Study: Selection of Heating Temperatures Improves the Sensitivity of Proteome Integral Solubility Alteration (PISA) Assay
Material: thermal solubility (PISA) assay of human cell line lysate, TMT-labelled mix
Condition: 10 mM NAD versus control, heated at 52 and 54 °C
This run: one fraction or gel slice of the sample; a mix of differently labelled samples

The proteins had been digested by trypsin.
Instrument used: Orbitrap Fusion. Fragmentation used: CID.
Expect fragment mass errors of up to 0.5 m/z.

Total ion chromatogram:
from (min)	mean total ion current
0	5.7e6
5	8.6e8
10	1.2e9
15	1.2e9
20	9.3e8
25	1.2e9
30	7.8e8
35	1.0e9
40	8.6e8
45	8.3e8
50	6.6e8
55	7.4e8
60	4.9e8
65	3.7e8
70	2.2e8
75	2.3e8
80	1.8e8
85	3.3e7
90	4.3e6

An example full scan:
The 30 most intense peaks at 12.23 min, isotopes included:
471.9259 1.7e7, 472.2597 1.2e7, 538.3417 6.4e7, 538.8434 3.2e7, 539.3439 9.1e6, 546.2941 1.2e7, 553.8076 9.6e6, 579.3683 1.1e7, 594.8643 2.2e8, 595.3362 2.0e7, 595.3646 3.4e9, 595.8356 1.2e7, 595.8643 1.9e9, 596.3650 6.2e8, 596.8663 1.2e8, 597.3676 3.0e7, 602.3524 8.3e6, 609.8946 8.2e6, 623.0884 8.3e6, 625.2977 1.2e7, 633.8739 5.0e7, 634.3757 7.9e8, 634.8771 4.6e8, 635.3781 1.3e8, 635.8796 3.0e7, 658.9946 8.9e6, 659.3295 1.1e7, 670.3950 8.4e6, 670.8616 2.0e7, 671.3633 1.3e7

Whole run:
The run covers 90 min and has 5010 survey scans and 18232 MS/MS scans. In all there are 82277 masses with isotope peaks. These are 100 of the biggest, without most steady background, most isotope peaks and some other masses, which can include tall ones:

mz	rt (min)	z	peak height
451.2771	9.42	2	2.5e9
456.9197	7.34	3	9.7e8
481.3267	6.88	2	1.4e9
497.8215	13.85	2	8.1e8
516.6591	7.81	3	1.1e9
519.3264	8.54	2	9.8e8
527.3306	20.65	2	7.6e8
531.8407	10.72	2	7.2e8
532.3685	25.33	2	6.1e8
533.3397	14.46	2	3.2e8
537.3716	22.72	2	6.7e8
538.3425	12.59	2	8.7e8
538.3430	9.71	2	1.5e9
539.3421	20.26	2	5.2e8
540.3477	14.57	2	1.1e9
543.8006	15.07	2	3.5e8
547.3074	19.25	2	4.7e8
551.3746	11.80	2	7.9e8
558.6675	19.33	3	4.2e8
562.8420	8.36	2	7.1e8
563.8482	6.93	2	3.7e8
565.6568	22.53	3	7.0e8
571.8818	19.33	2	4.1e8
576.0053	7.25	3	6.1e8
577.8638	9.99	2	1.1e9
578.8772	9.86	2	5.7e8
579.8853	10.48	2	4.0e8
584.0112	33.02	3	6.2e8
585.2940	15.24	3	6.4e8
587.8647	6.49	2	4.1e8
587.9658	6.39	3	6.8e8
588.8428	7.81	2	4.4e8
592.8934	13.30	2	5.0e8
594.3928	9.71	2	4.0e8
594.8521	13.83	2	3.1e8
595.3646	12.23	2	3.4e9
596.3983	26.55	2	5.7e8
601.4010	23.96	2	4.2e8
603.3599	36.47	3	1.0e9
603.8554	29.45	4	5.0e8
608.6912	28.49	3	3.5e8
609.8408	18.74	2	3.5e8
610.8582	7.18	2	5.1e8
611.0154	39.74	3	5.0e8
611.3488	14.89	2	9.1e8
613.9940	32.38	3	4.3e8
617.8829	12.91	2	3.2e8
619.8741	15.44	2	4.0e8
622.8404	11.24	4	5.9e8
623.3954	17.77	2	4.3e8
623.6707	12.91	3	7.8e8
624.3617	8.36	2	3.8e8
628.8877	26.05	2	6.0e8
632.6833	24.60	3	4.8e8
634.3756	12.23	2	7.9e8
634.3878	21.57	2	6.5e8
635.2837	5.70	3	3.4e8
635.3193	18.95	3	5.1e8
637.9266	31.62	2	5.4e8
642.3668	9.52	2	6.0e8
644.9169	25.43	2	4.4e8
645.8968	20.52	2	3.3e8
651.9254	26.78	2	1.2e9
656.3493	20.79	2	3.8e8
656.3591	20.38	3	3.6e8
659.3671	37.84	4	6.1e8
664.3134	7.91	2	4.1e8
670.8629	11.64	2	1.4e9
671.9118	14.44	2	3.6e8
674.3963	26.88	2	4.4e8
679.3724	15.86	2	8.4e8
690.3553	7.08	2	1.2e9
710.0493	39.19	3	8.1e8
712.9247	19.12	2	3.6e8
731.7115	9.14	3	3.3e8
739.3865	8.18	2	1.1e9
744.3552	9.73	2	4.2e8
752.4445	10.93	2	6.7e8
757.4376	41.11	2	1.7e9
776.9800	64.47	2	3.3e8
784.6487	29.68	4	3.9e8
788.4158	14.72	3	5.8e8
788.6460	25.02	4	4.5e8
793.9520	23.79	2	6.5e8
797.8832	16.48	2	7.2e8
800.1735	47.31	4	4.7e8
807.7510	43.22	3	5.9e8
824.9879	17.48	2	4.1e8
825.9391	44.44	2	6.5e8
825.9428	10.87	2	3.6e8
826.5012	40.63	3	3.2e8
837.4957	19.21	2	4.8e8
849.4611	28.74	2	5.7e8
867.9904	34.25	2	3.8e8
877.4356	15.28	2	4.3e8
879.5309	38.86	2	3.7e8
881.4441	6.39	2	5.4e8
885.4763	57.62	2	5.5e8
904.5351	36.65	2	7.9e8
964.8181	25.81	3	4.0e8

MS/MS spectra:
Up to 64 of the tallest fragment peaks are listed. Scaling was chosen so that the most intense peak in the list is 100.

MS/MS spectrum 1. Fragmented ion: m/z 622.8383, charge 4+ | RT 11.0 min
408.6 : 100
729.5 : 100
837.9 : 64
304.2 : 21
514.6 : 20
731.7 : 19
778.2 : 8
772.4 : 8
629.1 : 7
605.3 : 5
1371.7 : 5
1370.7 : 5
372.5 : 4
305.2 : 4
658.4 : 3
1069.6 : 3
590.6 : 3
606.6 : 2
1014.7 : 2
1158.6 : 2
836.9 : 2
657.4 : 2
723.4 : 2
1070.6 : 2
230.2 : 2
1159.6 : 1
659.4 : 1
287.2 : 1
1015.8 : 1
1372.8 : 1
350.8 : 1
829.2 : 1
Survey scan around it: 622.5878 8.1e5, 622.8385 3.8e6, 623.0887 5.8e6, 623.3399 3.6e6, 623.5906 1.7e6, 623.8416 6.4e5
Explained peaks:
- y2, 304.2
- y4, 605.3
- y10^2, 731.7
- y12^2, 837.9
- b3^2, 408.6
- b5^2, 514.6
- b10^3, 590.6
- b13^3, 729.5
Proposed peptides:
  (+229.16)-IK(+229.16)DPDASK(+229.16)PEDWDER (prob. 0.99)

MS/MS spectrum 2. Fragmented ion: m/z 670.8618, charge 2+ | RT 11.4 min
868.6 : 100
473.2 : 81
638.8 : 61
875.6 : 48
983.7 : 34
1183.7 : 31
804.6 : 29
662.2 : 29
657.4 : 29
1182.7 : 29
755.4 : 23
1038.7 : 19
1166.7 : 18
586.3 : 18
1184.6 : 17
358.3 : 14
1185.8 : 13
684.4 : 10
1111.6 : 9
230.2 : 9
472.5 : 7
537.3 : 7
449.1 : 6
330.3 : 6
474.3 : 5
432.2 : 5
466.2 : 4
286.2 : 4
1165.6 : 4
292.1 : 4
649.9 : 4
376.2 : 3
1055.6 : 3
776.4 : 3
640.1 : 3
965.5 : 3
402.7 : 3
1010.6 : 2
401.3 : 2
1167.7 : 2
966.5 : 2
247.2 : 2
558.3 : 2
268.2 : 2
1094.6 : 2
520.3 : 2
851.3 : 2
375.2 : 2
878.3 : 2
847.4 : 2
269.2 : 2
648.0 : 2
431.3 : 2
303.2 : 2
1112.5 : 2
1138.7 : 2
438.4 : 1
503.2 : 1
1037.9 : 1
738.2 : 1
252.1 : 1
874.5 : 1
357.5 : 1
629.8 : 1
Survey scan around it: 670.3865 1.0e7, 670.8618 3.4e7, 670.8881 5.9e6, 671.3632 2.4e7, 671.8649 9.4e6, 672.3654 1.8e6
Explained peaks:
- y3, 466.2
- y4, 537.3
- y5, 684.4
- y6, 755.4
- y7, 868.6
- y8, 983.7
- b1, 358.3
- b2, 473.2
- b3, 586.3
- b4, 657.4
- b5, 804.6
- b6, 875.6
- b7, 1038.7
- b8, 1166.7
- y2-17, 286.2
- y8-18, 965.5
- a1, 330.3
- a3, 558.3
- a5, 776.4
- a7, 1010.6
- prec-18^2, 662.2
- b2 iso1, 474.3
- b8 iso1, 1167.7
Proposed peptides:
  (+229.16)-QDIAFAYQR (prob. 0.99)

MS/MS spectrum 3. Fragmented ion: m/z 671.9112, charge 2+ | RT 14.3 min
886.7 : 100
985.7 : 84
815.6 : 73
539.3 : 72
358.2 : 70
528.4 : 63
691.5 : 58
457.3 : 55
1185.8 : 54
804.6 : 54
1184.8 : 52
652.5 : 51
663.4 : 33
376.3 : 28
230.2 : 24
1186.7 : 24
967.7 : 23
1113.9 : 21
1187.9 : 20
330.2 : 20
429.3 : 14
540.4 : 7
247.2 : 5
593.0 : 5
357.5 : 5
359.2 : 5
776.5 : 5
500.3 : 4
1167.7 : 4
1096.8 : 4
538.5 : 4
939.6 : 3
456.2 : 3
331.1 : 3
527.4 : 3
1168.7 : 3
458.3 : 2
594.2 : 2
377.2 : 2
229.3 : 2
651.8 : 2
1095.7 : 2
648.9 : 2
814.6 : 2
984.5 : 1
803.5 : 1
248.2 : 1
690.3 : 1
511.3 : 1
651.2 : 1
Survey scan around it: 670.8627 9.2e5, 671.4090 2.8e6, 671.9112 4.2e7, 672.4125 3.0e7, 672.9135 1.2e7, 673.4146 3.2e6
Explained peaks:
- y1, 376.3
- y2, 539.3
- y3, 652.5
- y4, 815.6
- y5, 886.7
- y6, 985.7
- b1, 358.2
- b2, 457.3
- b3, 528.4
- b4, 691.5
- b5, 804.6
- b6, 967.7
- a1, 330.2
- a2, 429.3
- a3, 500.3
- a5, 776.5
- a6, 939.6
- prec-18^2, 663.4
- b1 iso1, 359.2
- y1 iso1, 377.2
- b2 iso1, 458.3
- y2 iso1, 540.4
Proposed peptides:
  (+229.16)-QVAYIYK(+229.16) (prob. 0.99)

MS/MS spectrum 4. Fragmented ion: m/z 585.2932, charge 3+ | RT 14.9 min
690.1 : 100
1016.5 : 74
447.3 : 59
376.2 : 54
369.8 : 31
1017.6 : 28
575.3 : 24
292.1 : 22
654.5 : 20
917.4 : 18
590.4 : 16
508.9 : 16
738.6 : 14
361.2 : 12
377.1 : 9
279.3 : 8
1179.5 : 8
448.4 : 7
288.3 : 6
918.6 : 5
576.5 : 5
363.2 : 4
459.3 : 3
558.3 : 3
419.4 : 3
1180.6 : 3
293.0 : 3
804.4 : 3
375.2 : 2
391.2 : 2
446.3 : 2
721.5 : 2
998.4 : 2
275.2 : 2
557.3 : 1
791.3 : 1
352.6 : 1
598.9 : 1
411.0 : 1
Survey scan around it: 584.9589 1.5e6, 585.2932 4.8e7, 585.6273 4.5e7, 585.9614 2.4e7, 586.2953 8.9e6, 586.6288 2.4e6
Explained peaks:
- y1, 376.2
- y2, 447.3
- y3, 575.3
- y3^2, 288.3
- y4, 738.6
- y4^2, 369.8
- y5^2, 419.4
- b6, 804.4
- b7, 917.4
- b7^2, 459.3
- b8, 1016.5
- b8^2, 508.9
- b9, 1179.5
- b9^2, 590.4
- b10^2, 654.5
- b11^2, 690.1
- y3-17, 558.3
- y4-17, 721.5
- y1 iso1, 377.1
- y2 iso1, 448.4
- y3 iso1, 576.5
- b7 iso1, 918.6
- b8 iso1, 1017.6
- b9 iso1, 1180.6
Proposed peptides:
  (+42.01)-MDDREDLVYQAK(+229.16) (prob. 0.99)

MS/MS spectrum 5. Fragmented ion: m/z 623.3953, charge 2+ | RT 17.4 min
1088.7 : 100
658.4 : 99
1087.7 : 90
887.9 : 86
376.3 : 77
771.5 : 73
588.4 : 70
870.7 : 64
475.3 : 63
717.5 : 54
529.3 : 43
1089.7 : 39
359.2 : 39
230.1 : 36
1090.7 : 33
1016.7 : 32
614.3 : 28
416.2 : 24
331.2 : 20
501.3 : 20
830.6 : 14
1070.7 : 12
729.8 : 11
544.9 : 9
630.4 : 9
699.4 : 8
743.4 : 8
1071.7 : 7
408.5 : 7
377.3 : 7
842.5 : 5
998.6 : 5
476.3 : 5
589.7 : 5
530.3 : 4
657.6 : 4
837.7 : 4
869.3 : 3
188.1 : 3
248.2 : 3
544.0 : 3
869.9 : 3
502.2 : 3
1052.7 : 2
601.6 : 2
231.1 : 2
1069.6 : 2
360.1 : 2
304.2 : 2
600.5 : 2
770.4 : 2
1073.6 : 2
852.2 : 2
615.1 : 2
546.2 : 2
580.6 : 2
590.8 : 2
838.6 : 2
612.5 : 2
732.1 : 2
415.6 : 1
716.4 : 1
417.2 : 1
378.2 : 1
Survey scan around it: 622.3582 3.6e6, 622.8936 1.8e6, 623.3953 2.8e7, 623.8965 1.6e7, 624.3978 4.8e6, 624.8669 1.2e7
Explained peaks:
- y1, 376.3
- y2, 475.3
- y3, 588.4
- y4, 717.5
- y5, 830.6
- b1, 359.2
- b2, 416.2
- b3, 529.3
- b4, 658.4
- b5, 771.5
- a1, 331.2
- a3, 501.3
- a4, 630.4
- a5, 743.4
- a6, 842.5
- prec-18^2, 614.3
- b1 iso1, 360.1
- y1 iso1, 377.3
- b2 iso1, 417.2
- y2 iso1, 476.3
- b3 iso1, 530.3
Proposed peptides:
  (+229.16)-EGLEIVK(+229.16) (prob. 0.99)

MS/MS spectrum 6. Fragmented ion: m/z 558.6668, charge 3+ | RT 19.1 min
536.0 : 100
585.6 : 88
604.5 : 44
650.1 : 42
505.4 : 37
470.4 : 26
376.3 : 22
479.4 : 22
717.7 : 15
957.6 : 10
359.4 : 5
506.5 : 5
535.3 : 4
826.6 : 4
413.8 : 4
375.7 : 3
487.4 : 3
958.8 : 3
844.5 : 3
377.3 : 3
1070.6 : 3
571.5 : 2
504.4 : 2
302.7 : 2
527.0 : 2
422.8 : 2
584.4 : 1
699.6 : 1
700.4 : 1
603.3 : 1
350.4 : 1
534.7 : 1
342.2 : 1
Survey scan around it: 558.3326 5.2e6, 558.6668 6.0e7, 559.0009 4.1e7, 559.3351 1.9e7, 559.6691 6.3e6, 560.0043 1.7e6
Explained peaks:
- y1, 376.3
- y2, 505.4
- y3, 604.5
- y4, 717.7
- b4, 571.5
- b7, 844.5
- b8, 957.6
- b9, 1070.6
- b9^2, 536.0
- b10^2, 585.6
- b11^2, 650.1
- y2-18, 487.4
- b7-18, 826.6
- b7-18^2, 413.8
- b8-18^2, 470.4
- y1 iso1, 377.3
- y2 iso1, 506.5
- b8 iso1, 958.8
Proposed peptides:
  (+229.16)-NAGVEGSLIVEK(+229.16) (prob. 0.99)

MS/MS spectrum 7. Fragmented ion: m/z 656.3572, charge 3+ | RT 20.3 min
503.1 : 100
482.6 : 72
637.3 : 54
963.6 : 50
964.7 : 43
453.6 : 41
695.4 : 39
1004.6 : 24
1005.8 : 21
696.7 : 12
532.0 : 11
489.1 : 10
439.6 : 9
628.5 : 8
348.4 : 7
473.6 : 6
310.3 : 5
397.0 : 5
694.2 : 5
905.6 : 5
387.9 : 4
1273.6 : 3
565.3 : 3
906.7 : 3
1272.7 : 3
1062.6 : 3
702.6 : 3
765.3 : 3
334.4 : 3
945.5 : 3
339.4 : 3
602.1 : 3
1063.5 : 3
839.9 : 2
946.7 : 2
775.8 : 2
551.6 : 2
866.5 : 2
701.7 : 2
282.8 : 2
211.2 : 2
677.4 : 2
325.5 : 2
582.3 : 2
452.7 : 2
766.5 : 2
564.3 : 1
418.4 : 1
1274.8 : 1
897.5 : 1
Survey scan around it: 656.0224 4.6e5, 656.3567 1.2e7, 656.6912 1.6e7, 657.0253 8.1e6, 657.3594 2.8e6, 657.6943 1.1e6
Explained peaks:
- y4, 565.3
- y6, 765.3
- y7, 866.5
- y8, 963.6
- y8^2, 482.6
- y9, 1062.6
- y9^2, 532.0
- y11, 1272.7
- b4, 582.3
- b5, 695.4
- b5^2, 348.4
- b6^2, 397.0
- b7, 905.6
- b7^2, 453.6
- b8, 1004.6
- b8^2, 503.1
- b9^2, 551.6
- b10^2, 602.1
- b11, 1273.6
- y8-18, 945.5
- b11-18^2 or y11-17^2, 628.5
- b11^2 or y11^2, 637.3
- y6 iso1, 766.5
- b7 iso1, 906.7
- y9 iso1, 1063.5
- b11 iso1, 1274.8
Proposed peptides:
  (+229.16)-HGGTIPIVPTAEFQDR (prob. 0.99)

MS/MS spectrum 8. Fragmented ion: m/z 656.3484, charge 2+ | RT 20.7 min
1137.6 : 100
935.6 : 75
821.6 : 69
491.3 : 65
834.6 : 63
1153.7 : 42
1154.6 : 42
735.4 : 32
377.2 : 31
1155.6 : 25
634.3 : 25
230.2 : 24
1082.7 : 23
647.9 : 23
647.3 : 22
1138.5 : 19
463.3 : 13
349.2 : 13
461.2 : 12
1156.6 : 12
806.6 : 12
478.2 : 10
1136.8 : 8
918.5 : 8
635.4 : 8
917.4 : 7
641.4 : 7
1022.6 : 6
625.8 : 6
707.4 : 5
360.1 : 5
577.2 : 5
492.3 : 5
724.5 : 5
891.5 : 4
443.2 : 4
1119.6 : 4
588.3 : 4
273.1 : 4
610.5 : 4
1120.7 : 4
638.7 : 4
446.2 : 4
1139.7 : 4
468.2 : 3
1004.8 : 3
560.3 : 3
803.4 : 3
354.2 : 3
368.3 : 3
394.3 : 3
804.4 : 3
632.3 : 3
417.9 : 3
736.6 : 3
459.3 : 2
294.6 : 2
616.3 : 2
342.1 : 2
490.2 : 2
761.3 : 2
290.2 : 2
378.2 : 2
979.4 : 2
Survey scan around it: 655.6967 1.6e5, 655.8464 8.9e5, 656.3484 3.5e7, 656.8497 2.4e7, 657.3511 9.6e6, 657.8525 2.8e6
Explained peaks:
- y2, 290.2
- y3, 377.2
- y4, 478.2
- y5, 577.2
- y6, 724.5
- y7, 821.6
- y8^2, 468.2
- b2, 491.3
- b3, 588.3
- b4, 735.4
- b5, 834.6
- b7, 1022.6
- b8, 1137.6
- y2-17, 273.1
- y3-17, 360.1
- y4-17, 461.2
- y7-18, 803.4
- b8-18, 1119.6
- a1, 349.2
- a2, 463.3
- a5, 806.6
- y8 or b6, 935.6
- prec-18^2, 647.3
- y3 iso1, 378.2
- b2 iso1, 492.3
- b4 iso1, 736.6
- b8 iso1, 1138.5
Proposed peptides:
  (+229.16)-FNPFVTSDR (prob. 0.99)

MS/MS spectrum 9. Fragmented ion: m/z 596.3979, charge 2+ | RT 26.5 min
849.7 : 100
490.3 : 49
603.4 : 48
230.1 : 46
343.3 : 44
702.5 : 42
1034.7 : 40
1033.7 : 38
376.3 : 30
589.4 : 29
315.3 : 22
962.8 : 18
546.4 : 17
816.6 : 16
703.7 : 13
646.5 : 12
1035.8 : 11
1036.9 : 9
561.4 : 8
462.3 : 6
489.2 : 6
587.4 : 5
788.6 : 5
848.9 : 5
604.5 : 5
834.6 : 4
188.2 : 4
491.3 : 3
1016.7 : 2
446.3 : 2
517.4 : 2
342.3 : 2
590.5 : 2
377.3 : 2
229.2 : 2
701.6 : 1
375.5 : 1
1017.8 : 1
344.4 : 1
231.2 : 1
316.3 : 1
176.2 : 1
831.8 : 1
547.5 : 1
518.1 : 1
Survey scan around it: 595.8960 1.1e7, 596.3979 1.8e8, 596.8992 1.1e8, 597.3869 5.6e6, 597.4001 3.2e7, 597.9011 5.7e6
Explained peaks:
- y1, 376.3
- y2, 489.2
- y3, 546.4
- y4, 603.4
- y5, 702.5
- y6, 849.7
- b1, 343.3
- b2, 490.3
- b3, 589.4
- b4, 646.5
- b6, 816.6
- a1, 315.3
- a2, 462.3
- a3, 561.4
- a6, 788.6
- prec-18^2, 587.4
- y1 iso1, 377.3
- b2 iso1, 491.3
- y3 iso1, 547.5
- b3 iso1, 590.5
- y4 iso1, 604.5
- y5 iso1, 703.7
Proposed peptides:
  (+229.16)-IFVGGIK(+229.16) (prob. 0.40)
  (+229.16)-LFVGGIK(+229.16) (prob. 0.40)
  (+229.16)-LFVGGLK(+229.16) (prob. 0.20)
I/L variants: identical fragment masses.

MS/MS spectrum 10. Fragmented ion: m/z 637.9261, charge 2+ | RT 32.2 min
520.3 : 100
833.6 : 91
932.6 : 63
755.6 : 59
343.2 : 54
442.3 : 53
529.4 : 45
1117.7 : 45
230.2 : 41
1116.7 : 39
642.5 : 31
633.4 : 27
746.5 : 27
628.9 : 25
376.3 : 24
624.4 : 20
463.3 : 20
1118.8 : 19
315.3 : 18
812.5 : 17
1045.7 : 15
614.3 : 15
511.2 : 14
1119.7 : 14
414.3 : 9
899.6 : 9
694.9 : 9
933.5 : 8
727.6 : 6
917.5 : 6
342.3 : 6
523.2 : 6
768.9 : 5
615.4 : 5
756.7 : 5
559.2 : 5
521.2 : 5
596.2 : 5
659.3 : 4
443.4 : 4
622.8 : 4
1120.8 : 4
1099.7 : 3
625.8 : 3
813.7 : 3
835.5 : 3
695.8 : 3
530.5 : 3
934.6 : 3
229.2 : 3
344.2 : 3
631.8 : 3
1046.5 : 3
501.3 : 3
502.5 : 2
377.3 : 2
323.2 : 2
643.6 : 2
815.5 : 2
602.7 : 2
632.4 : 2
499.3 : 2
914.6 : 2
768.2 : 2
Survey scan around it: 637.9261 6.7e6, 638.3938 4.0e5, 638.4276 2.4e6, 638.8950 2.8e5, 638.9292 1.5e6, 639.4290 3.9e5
Explained peaks:
- y1, 376.3
- y2, 463.3
- y3, 520.3
- y4, 633.4
- y5, 746.5
- y6, 833.6
- y7, 932.6
- b1, 343.2
- b2, 442.3
- b3, 529.4
- b4, 642.5
- b5, 755.6
- b6, 812.5
- b7, 899.6
- y6-18, 815.5
- y7-18, 914.6
- b3-18, 511.2
- b4-18, 624.4
- a1, 315.3
- a2, 414.3
- a3, 501.3
- a5, 727.6
- prec-18^2, 628.9
- y1 iso1, 377.3
- b2 iso1, 443.4
- y3 iso1, 521.2
- b3 iso1, 530.5
- b4 iso1, 643.6
- b5 iso1, 756.7
- y7 iso1, 933.5
Proposed peptides:
  (+229.16)-LVSLIGSK(+229.16) (prob. 0.99)

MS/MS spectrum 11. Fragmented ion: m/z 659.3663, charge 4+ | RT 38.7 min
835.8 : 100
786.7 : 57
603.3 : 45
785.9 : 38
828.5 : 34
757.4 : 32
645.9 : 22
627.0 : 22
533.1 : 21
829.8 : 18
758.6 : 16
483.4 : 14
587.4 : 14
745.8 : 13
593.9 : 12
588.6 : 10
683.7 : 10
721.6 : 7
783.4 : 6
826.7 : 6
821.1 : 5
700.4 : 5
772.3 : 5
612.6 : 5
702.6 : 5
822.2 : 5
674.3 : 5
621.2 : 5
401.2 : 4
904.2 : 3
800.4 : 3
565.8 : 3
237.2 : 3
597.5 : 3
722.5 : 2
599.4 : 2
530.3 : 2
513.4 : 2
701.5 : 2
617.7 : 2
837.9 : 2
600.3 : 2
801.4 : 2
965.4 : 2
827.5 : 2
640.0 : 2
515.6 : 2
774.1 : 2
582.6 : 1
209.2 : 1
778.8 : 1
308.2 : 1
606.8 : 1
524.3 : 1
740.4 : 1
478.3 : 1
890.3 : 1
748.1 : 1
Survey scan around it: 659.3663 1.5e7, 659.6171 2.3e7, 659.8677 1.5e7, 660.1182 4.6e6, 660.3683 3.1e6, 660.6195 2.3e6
Explained peaks:
- y3, 401.2
- y4, 530.3
- y5, 587.4
- y6, 700.4
- y7, 757.4
- y8, 828.5
- y9^2, 483.4
- y10^2, 533.1
- y11^2, 597.5
- b6, 800.4
- b9^2, 599.4
- b11^2, 721.6
- b12^2, 785.9
- b13^2, 835.8
- b14^2, 904.2
- b14^3, 603.3
- b15^3, 627.0
- b16^3, 645.9
- b17^3, 683.7
- y20^3 or b19^3, 745.8
- y6 iso1, 701.5
- y7 iso1, 758.6
- b6 iso1, 801.4
Proposed peptides:
  (+229.16)-AVLSAEQLRDEEVHAGLGELLR (prob. 0.99)

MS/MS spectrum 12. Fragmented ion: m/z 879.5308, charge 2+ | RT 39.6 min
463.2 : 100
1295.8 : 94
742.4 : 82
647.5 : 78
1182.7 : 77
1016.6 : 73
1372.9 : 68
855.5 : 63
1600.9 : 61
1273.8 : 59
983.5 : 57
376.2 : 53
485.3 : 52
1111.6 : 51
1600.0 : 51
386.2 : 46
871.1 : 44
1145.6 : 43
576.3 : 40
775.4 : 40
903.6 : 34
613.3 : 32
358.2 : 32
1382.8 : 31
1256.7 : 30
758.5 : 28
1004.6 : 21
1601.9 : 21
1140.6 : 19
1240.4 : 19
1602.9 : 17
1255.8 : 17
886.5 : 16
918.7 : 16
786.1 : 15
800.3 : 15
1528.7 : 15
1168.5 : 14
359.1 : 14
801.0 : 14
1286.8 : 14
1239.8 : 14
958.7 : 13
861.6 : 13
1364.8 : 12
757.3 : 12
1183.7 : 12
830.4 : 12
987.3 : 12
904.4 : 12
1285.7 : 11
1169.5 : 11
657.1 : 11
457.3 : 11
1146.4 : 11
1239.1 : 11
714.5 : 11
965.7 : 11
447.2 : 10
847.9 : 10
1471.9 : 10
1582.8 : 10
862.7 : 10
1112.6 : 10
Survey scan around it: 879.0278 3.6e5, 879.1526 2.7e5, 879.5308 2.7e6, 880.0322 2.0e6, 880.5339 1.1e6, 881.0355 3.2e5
Explained peaks:
- y1, 376.2
- y2, 463.2
- y3, 576.3
- y4, 647.5
- y5, 775.4
- y6, 903.6
- y7, 1016.6
- y8, 1145.6
- y9, 1273.8
- y10, 1372.9
- y11, 1471.9
- b2, 386.2
- b3, 485.3
- b4, 613.3
- b5, 742.4
- b6, 855.5
- b7, 983.5
- b8, 1111.6
- b9, 1182.7
- b10, 1295.8
- b11, 1382.8
- y5-17, 758.5
- y6-17, 886.5
- y9-18, 1255.8
- y9-17, 1256.7
- b11-18, 1364.8
- a3, 457.3
- a5, 714.5
- a2 or y1-18, 358.2
- y6 iso1, 904.4
- b8 iso1, 1112.6
- y8 iso1, 1146.4
- b9 iso1, 1183.7
Proposed peptides:
  (+229.16)-GVVQELQQAISK(+229.16) (prob. 0.99)

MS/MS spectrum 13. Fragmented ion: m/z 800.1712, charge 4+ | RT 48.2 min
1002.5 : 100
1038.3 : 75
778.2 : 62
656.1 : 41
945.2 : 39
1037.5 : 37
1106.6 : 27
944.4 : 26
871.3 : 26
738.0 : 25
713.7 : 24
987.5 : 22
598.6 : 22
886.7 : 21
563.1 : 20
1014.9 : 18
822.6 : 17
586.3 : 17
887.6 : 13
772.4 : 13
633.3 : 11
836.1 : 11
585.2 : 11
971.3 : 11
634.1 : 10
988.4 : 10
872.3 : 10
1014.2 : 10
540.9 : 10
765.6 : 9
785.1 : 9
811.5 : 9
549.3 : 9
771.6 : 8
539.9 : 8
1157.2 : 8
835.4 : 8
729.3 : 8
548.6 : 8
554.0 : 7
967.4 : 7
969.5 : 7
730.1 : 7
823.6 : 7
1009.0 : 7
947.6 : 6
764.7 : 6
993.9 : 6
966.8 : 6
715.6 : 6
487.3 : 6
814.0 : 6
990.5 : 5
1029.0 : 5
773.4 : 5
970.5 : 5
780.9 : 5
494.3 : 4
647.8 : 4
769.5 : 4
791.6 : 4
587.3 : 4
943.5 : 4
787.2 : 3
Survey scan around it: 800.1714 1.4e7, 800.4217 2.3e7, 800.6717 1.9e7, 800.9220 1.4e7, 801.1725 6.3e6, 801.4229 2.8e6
Explained peaks:
- y7, 811.5
- y10^2, 713.7
- y11^2, 778.2
- y12^2, 835.4
- y13^2, 871.3
- y14^2, 944.4
- y15^2, 1002.5
- y16^2, 1037.5
- y17^3, 738.0
- y18^3, 771.6
- b2, 487.3
- b3, 586.3
- b4, 772.4
- b6, 987.5
- b7^2, 563.1
- b8^2, 598.6
- b9^2, 656.1
- b12^2, 822.6
- b6-18, 969.5
- y5 or y8^2, 585.2
- b5 or b13^2, 886.7
- b3 iso1, 587.3
- b4 iso1, 773.4
- b6 iso1, 988.4
Proposed peptides:
  (+229.16)-AWVWNTHADFADEC(+57.02)PK(+229.16)PELLAIR (prob. 0.99)

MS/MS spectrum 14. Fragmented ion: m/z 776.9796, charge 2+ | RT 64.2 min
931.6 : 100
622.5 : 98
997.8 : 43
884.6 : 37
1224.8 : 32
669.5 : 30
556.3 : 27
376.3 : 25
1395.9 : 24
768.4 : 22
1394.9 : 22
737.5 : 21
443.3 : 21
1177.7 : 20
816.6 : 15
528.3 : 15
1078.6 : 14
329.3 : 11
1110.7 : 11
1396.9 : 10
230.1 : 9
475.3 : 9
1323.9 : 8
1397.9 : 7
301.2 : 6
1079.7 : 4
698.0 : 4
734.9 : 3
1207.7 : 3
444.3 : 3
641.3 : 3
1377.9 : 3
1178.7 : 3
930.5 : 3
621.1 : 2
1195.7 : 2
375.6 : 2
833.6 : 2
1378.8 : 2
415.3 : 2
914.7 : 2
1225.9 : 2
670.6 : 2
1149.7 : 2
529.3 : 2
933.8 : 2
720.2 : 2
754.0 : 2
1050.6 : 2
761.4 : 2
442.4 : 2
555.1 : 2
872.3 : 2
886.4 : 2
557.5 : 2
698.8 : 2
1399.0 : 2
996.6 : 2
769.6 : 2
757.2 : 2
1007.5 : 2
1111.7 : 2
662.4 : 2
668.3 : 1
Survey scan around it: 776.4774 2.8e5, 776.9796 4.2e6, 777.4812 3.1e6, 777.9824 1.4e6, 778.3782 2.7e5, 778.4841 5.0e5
Explained peaks:
- y1, 376.3
- y2, 475.3
- y3, 622.5
- y4, 737.5
- y5, 884.6
- y6, 997.8
- y7, 1110.7
- y8, 1224.8
- b1, 329.3
- b2, 443.3
- b3, 556.3
- b4, 669.5
- b5, 816.6
- b6, 931.6
- b7, 1078.6
- b8, 1177.7
- y8-17, 1207.7
- b6-17, 914.7
- a1, 301.2
- a2, 415.3
- a3, 528.3
- a8, 1149.7
- b2 iso1, 444.3
- b3 iso1, 557.5
- b4 iso1, 670.6
- b7 iso1, 1079.7
- y7 iso1, 1111.7
- b8 iso1, 1178.7
- y8 iso1, 1225.9
Proposed peptides:
  (+229.16)-VNILFDFVK(+229.16) (prob. 0.99)

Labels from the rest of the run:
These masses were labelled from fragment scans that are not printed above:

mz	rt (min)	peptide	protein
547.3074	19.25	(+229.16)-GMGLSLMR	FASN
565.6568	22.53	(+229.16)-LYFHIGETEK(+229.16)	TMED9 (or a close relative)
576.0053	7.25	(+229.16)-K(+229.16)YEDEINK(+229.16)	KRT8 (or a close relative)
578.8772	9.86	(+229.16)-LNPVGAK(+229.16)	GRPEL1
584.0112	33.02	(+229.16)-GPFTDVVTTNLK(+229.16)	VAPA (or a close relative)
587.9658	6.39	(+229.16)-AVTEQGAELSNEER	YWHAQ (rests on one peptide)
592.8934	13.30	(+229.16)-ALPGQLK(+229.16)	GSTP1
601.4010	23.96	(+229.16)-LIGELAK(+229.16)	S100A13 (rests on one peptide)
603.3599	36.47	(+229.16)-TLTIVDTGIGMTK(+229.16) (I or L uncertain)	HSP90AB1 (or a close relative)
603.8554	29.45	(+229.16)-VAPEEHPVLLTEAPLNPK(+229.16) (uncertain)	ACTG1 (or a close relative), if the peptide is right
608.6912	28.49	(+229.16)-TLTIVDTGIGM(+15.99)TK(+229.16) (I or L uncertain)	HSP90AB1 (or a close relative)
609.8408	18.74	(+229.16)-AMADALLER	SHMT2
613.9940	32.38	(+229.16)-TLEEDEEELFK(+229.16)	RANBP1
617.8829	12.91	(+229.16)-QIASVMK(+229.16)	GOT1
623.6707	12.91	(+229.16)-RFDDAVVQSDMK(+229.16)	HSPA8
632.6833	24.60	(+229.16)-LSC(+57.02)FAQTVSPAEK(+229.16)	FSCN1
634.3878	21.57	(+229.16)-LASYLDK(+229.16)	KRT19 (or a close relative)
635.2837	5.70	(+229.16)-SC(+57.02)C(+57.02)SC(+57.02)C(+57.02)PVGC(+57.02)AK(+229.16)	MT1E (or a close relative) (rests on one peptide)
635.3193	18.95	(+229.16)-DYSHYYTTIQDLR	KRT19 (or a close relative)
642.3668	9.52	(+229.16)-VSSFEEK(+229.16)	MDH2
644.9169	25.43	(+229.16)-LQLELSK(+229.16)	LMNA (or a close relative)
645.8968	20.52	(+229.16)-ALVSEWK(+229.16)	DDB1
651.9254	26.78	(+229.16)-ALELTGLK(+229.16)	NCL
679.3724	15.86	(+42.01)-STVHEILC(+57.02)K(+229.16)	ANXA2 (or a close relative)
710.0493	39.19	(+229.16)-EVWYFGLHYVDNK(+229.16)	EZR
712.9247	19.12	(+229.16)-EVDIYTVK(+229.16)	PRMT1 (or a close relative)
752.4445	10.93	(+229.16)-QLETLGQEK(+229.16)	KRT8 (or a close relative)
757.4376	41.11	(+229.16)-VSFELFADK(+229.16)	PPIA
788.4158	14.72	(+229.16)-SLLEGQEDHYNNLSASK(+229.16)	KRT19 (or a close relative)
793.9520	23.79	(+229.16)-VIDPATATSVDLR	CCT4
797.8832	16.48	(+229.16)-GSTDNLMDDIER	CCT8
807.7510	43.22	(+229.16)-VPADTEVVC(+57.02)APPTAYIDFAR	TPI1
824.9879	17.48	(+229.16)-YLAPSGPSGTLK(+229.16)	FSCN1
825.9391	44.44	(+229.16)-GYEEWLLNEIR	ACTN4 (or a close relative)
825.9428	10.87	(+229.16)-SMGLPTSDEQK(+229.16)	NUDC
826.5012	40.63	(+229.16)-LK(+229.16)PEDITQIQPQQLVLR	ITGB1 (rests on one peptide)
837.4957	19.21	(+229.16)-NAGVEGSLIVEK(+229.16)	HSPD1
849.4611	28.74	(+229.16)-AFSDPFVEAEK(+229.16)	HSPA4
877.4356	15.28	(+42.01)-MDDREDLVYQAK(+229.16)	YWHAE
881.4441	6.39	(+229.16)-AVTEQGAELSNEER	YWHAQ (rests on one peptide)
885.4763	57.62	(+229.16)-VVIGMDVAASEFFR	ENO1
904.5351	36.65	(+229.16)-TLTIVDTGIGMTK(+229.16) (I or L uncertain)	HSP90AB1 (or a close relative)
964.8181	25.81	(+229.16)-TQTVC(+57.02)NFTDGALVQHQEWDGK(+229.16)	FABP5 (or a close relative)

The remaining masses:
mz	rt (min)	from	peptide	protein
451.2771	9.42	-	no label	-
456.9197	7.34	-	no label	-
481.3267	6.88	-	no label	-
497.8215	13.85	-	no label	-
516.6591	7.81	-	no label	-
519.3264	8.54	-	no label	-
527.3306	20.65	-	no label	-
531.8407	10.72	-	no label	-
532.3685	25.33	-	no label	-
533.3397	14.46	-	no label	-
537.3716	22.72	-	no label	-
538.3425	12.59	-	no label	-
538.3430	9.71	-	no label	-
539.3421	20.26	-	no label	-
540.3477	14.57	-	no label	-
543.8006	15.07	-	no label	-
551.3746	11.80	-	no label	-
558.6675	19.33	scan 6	(+229.16)-NAGVEGSLIVEK(+229.16)	HSPD1
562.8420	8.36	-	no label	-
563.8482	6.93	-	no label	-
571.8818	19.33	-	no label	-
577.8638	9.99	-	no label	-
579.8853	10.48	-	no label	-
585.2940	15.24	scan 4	(+42.01)-MDDREDLVYQAK(+229.16)	YWHAE
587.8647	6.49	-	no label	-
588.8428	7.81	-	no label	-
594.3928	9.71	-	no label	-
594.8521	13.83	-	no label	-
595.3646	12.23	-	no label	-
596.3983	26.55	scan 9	(+229.16)-IFVGGIK(+229.16) (I or L uncertain)	HNRNPA2B1 (or a close relative)
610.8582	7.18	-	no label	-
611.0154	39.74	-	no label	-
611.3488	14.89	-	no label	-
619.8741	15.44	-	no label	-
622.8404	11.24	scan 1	(+229.16)-IK(+229.16)DPDASK(+229.16)PEDWDER	CALR
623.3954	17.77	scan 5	(+229.16)-EGLEIVK(+229.16)	XRCC5
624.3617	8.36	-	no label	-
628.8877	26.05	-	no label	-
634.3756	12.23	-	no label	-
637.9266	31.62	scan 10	(+229.16)-LVSLIGSK(+229.16)	PSMA1
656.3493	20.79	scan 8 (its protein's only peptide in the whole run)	(+229.16)-FNPFVTSDR	RPL26L1 (or a close relative) (rests on one peptide)
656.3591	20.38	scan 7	(+229.16)-HGGTIPIVPTAEFQDR	GLUD1
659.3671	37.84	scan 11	(+229.16)-AVLSAEQLRDEEVHAGLGELLR	SERPINH1
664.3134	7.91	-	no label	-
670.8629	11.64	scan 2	(+229.16)-QDIAFAYQR	ANXA2
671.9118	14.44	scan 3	(+229.16)-QVAYIYK(+229.16)	CAP1
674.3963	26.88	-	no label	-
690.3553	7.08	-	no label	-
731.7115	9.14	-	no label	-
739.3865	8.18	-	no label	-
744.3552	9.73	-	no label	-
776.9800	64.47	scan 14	(+229.16)-VNILFDFVK(+229.16)	EIF5
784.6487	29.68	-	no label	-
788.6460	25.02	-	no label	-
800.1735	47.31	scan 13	(+229.16)-AWVWNTHADFADEC(+57.02)PK(+229.16)PELLAIR	RANBP1
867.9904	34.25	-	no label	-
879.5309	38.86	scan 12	(+229.16)-GVVQELQQAISK(+229.16)	EEF1D

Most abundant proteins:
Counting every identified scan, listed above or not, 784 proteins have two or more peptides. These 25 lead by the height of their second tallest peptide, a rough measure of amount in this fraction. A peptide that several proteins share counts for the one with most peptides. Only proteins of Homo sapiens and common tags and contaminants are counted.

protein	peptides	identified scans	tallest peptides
Annexin A2 (ANXA2, P07355)	6	75	1.4e9 1.1e9 8.4e8
Nucleolin (NCL, P19338)	9	18	1.2e9 9.7e8 3.1e7
Keratin, type II cytoskeletal 8 (KRT8, P05787)	3	7	6.7e8 6.1e8 1.3e7
Keratin, type I cytoskeletal 19 (KRT19, P08727)	6	21	6.5e8 5.8e8 5.1e8
Triosephosphate isomerase (TPI1, P60174)	4	13	5.9e8 5.0e8 2.9e8
Ran-specific GTPase-activating protein (RANBP1, P43487)	2	44	4.7e8 4.3e8
Fascin (FSCN1, Q16658)	5	33	4.8e8 4.1e8 8.2e7
GrpE protein homolog 1, mitochondrial (GRPEL1, Q9HAV7)	3	18	5.7e8 2.8e8 3.5e6
T-complex protein 1 subunit delta (CCT4, P50991)	2	7	6.5e8 2.8e8
Fatty acid synthase (FASN, P49327)	8	16	4.7e8 2.6e8 3.9e7
Protein arginine N-methyltransferase 1 (PRMT1, Q99873)	2	7	3.6e8 2.6e8
Alpha-actinin-4 (ACTN4, O43707)	5	11	6.5e8 2.5e8 3.8e7
Filamin-A (FLNA, P21333)	9	13	5.7e8 2.4e8 6.1e7
Eukaryotic translation initiation factor 5 (EIF5, P55010)	3	9	3.3e8 2.4e8 2.0e8
Heat shock protein HSP 90-beta (HSP90AB1, P08238)	14	69	1.0e9 2.2e8 1.5e8
Malate dehydrogenase, mitochondrial (MDH2, P40926)	4	7	6.0e8 2.0e8 3.1e7
Elongation factor 2 (EEF2, P13639)	11	54	9.9e8 1.9e8 1.7e8
Prelamin-A/C (LMNA, P02545)	7	13	4.4e8 1.3e8 1.9e7
Solute carrier family 25 member 3 (SLC25A3, Q00325)	2	4	1.6e8 1.3e8
Myosin-9 (MYH9, P35579)	11	30	2.2e8 1.2e8 4.7e7
Ras GTPase-activating-like protein IQGAP1 (IQGAP1, P46940)	9	17	1.3e8 1.2e8 5.5e7
Serine hydroxymethyltransferase, mitochondrial (SHMT2, P34897)	3	5	3.5e8 1.1e8 8.8e4
Endoplasmic reticulum resident protein 44 (ERP44, Q9BS26)	2	4	1.1e8 1.1e8
Leucine-rich PPR motif-containing protein, mitochondrial (LRPPRC, P42704)	13	17	1.9e8 1.0e8 4.7e7
Heat shock cognate 71 kDa protein (HSPA8, P11142)	10	17	7.8e8 9.7e7 2.4e7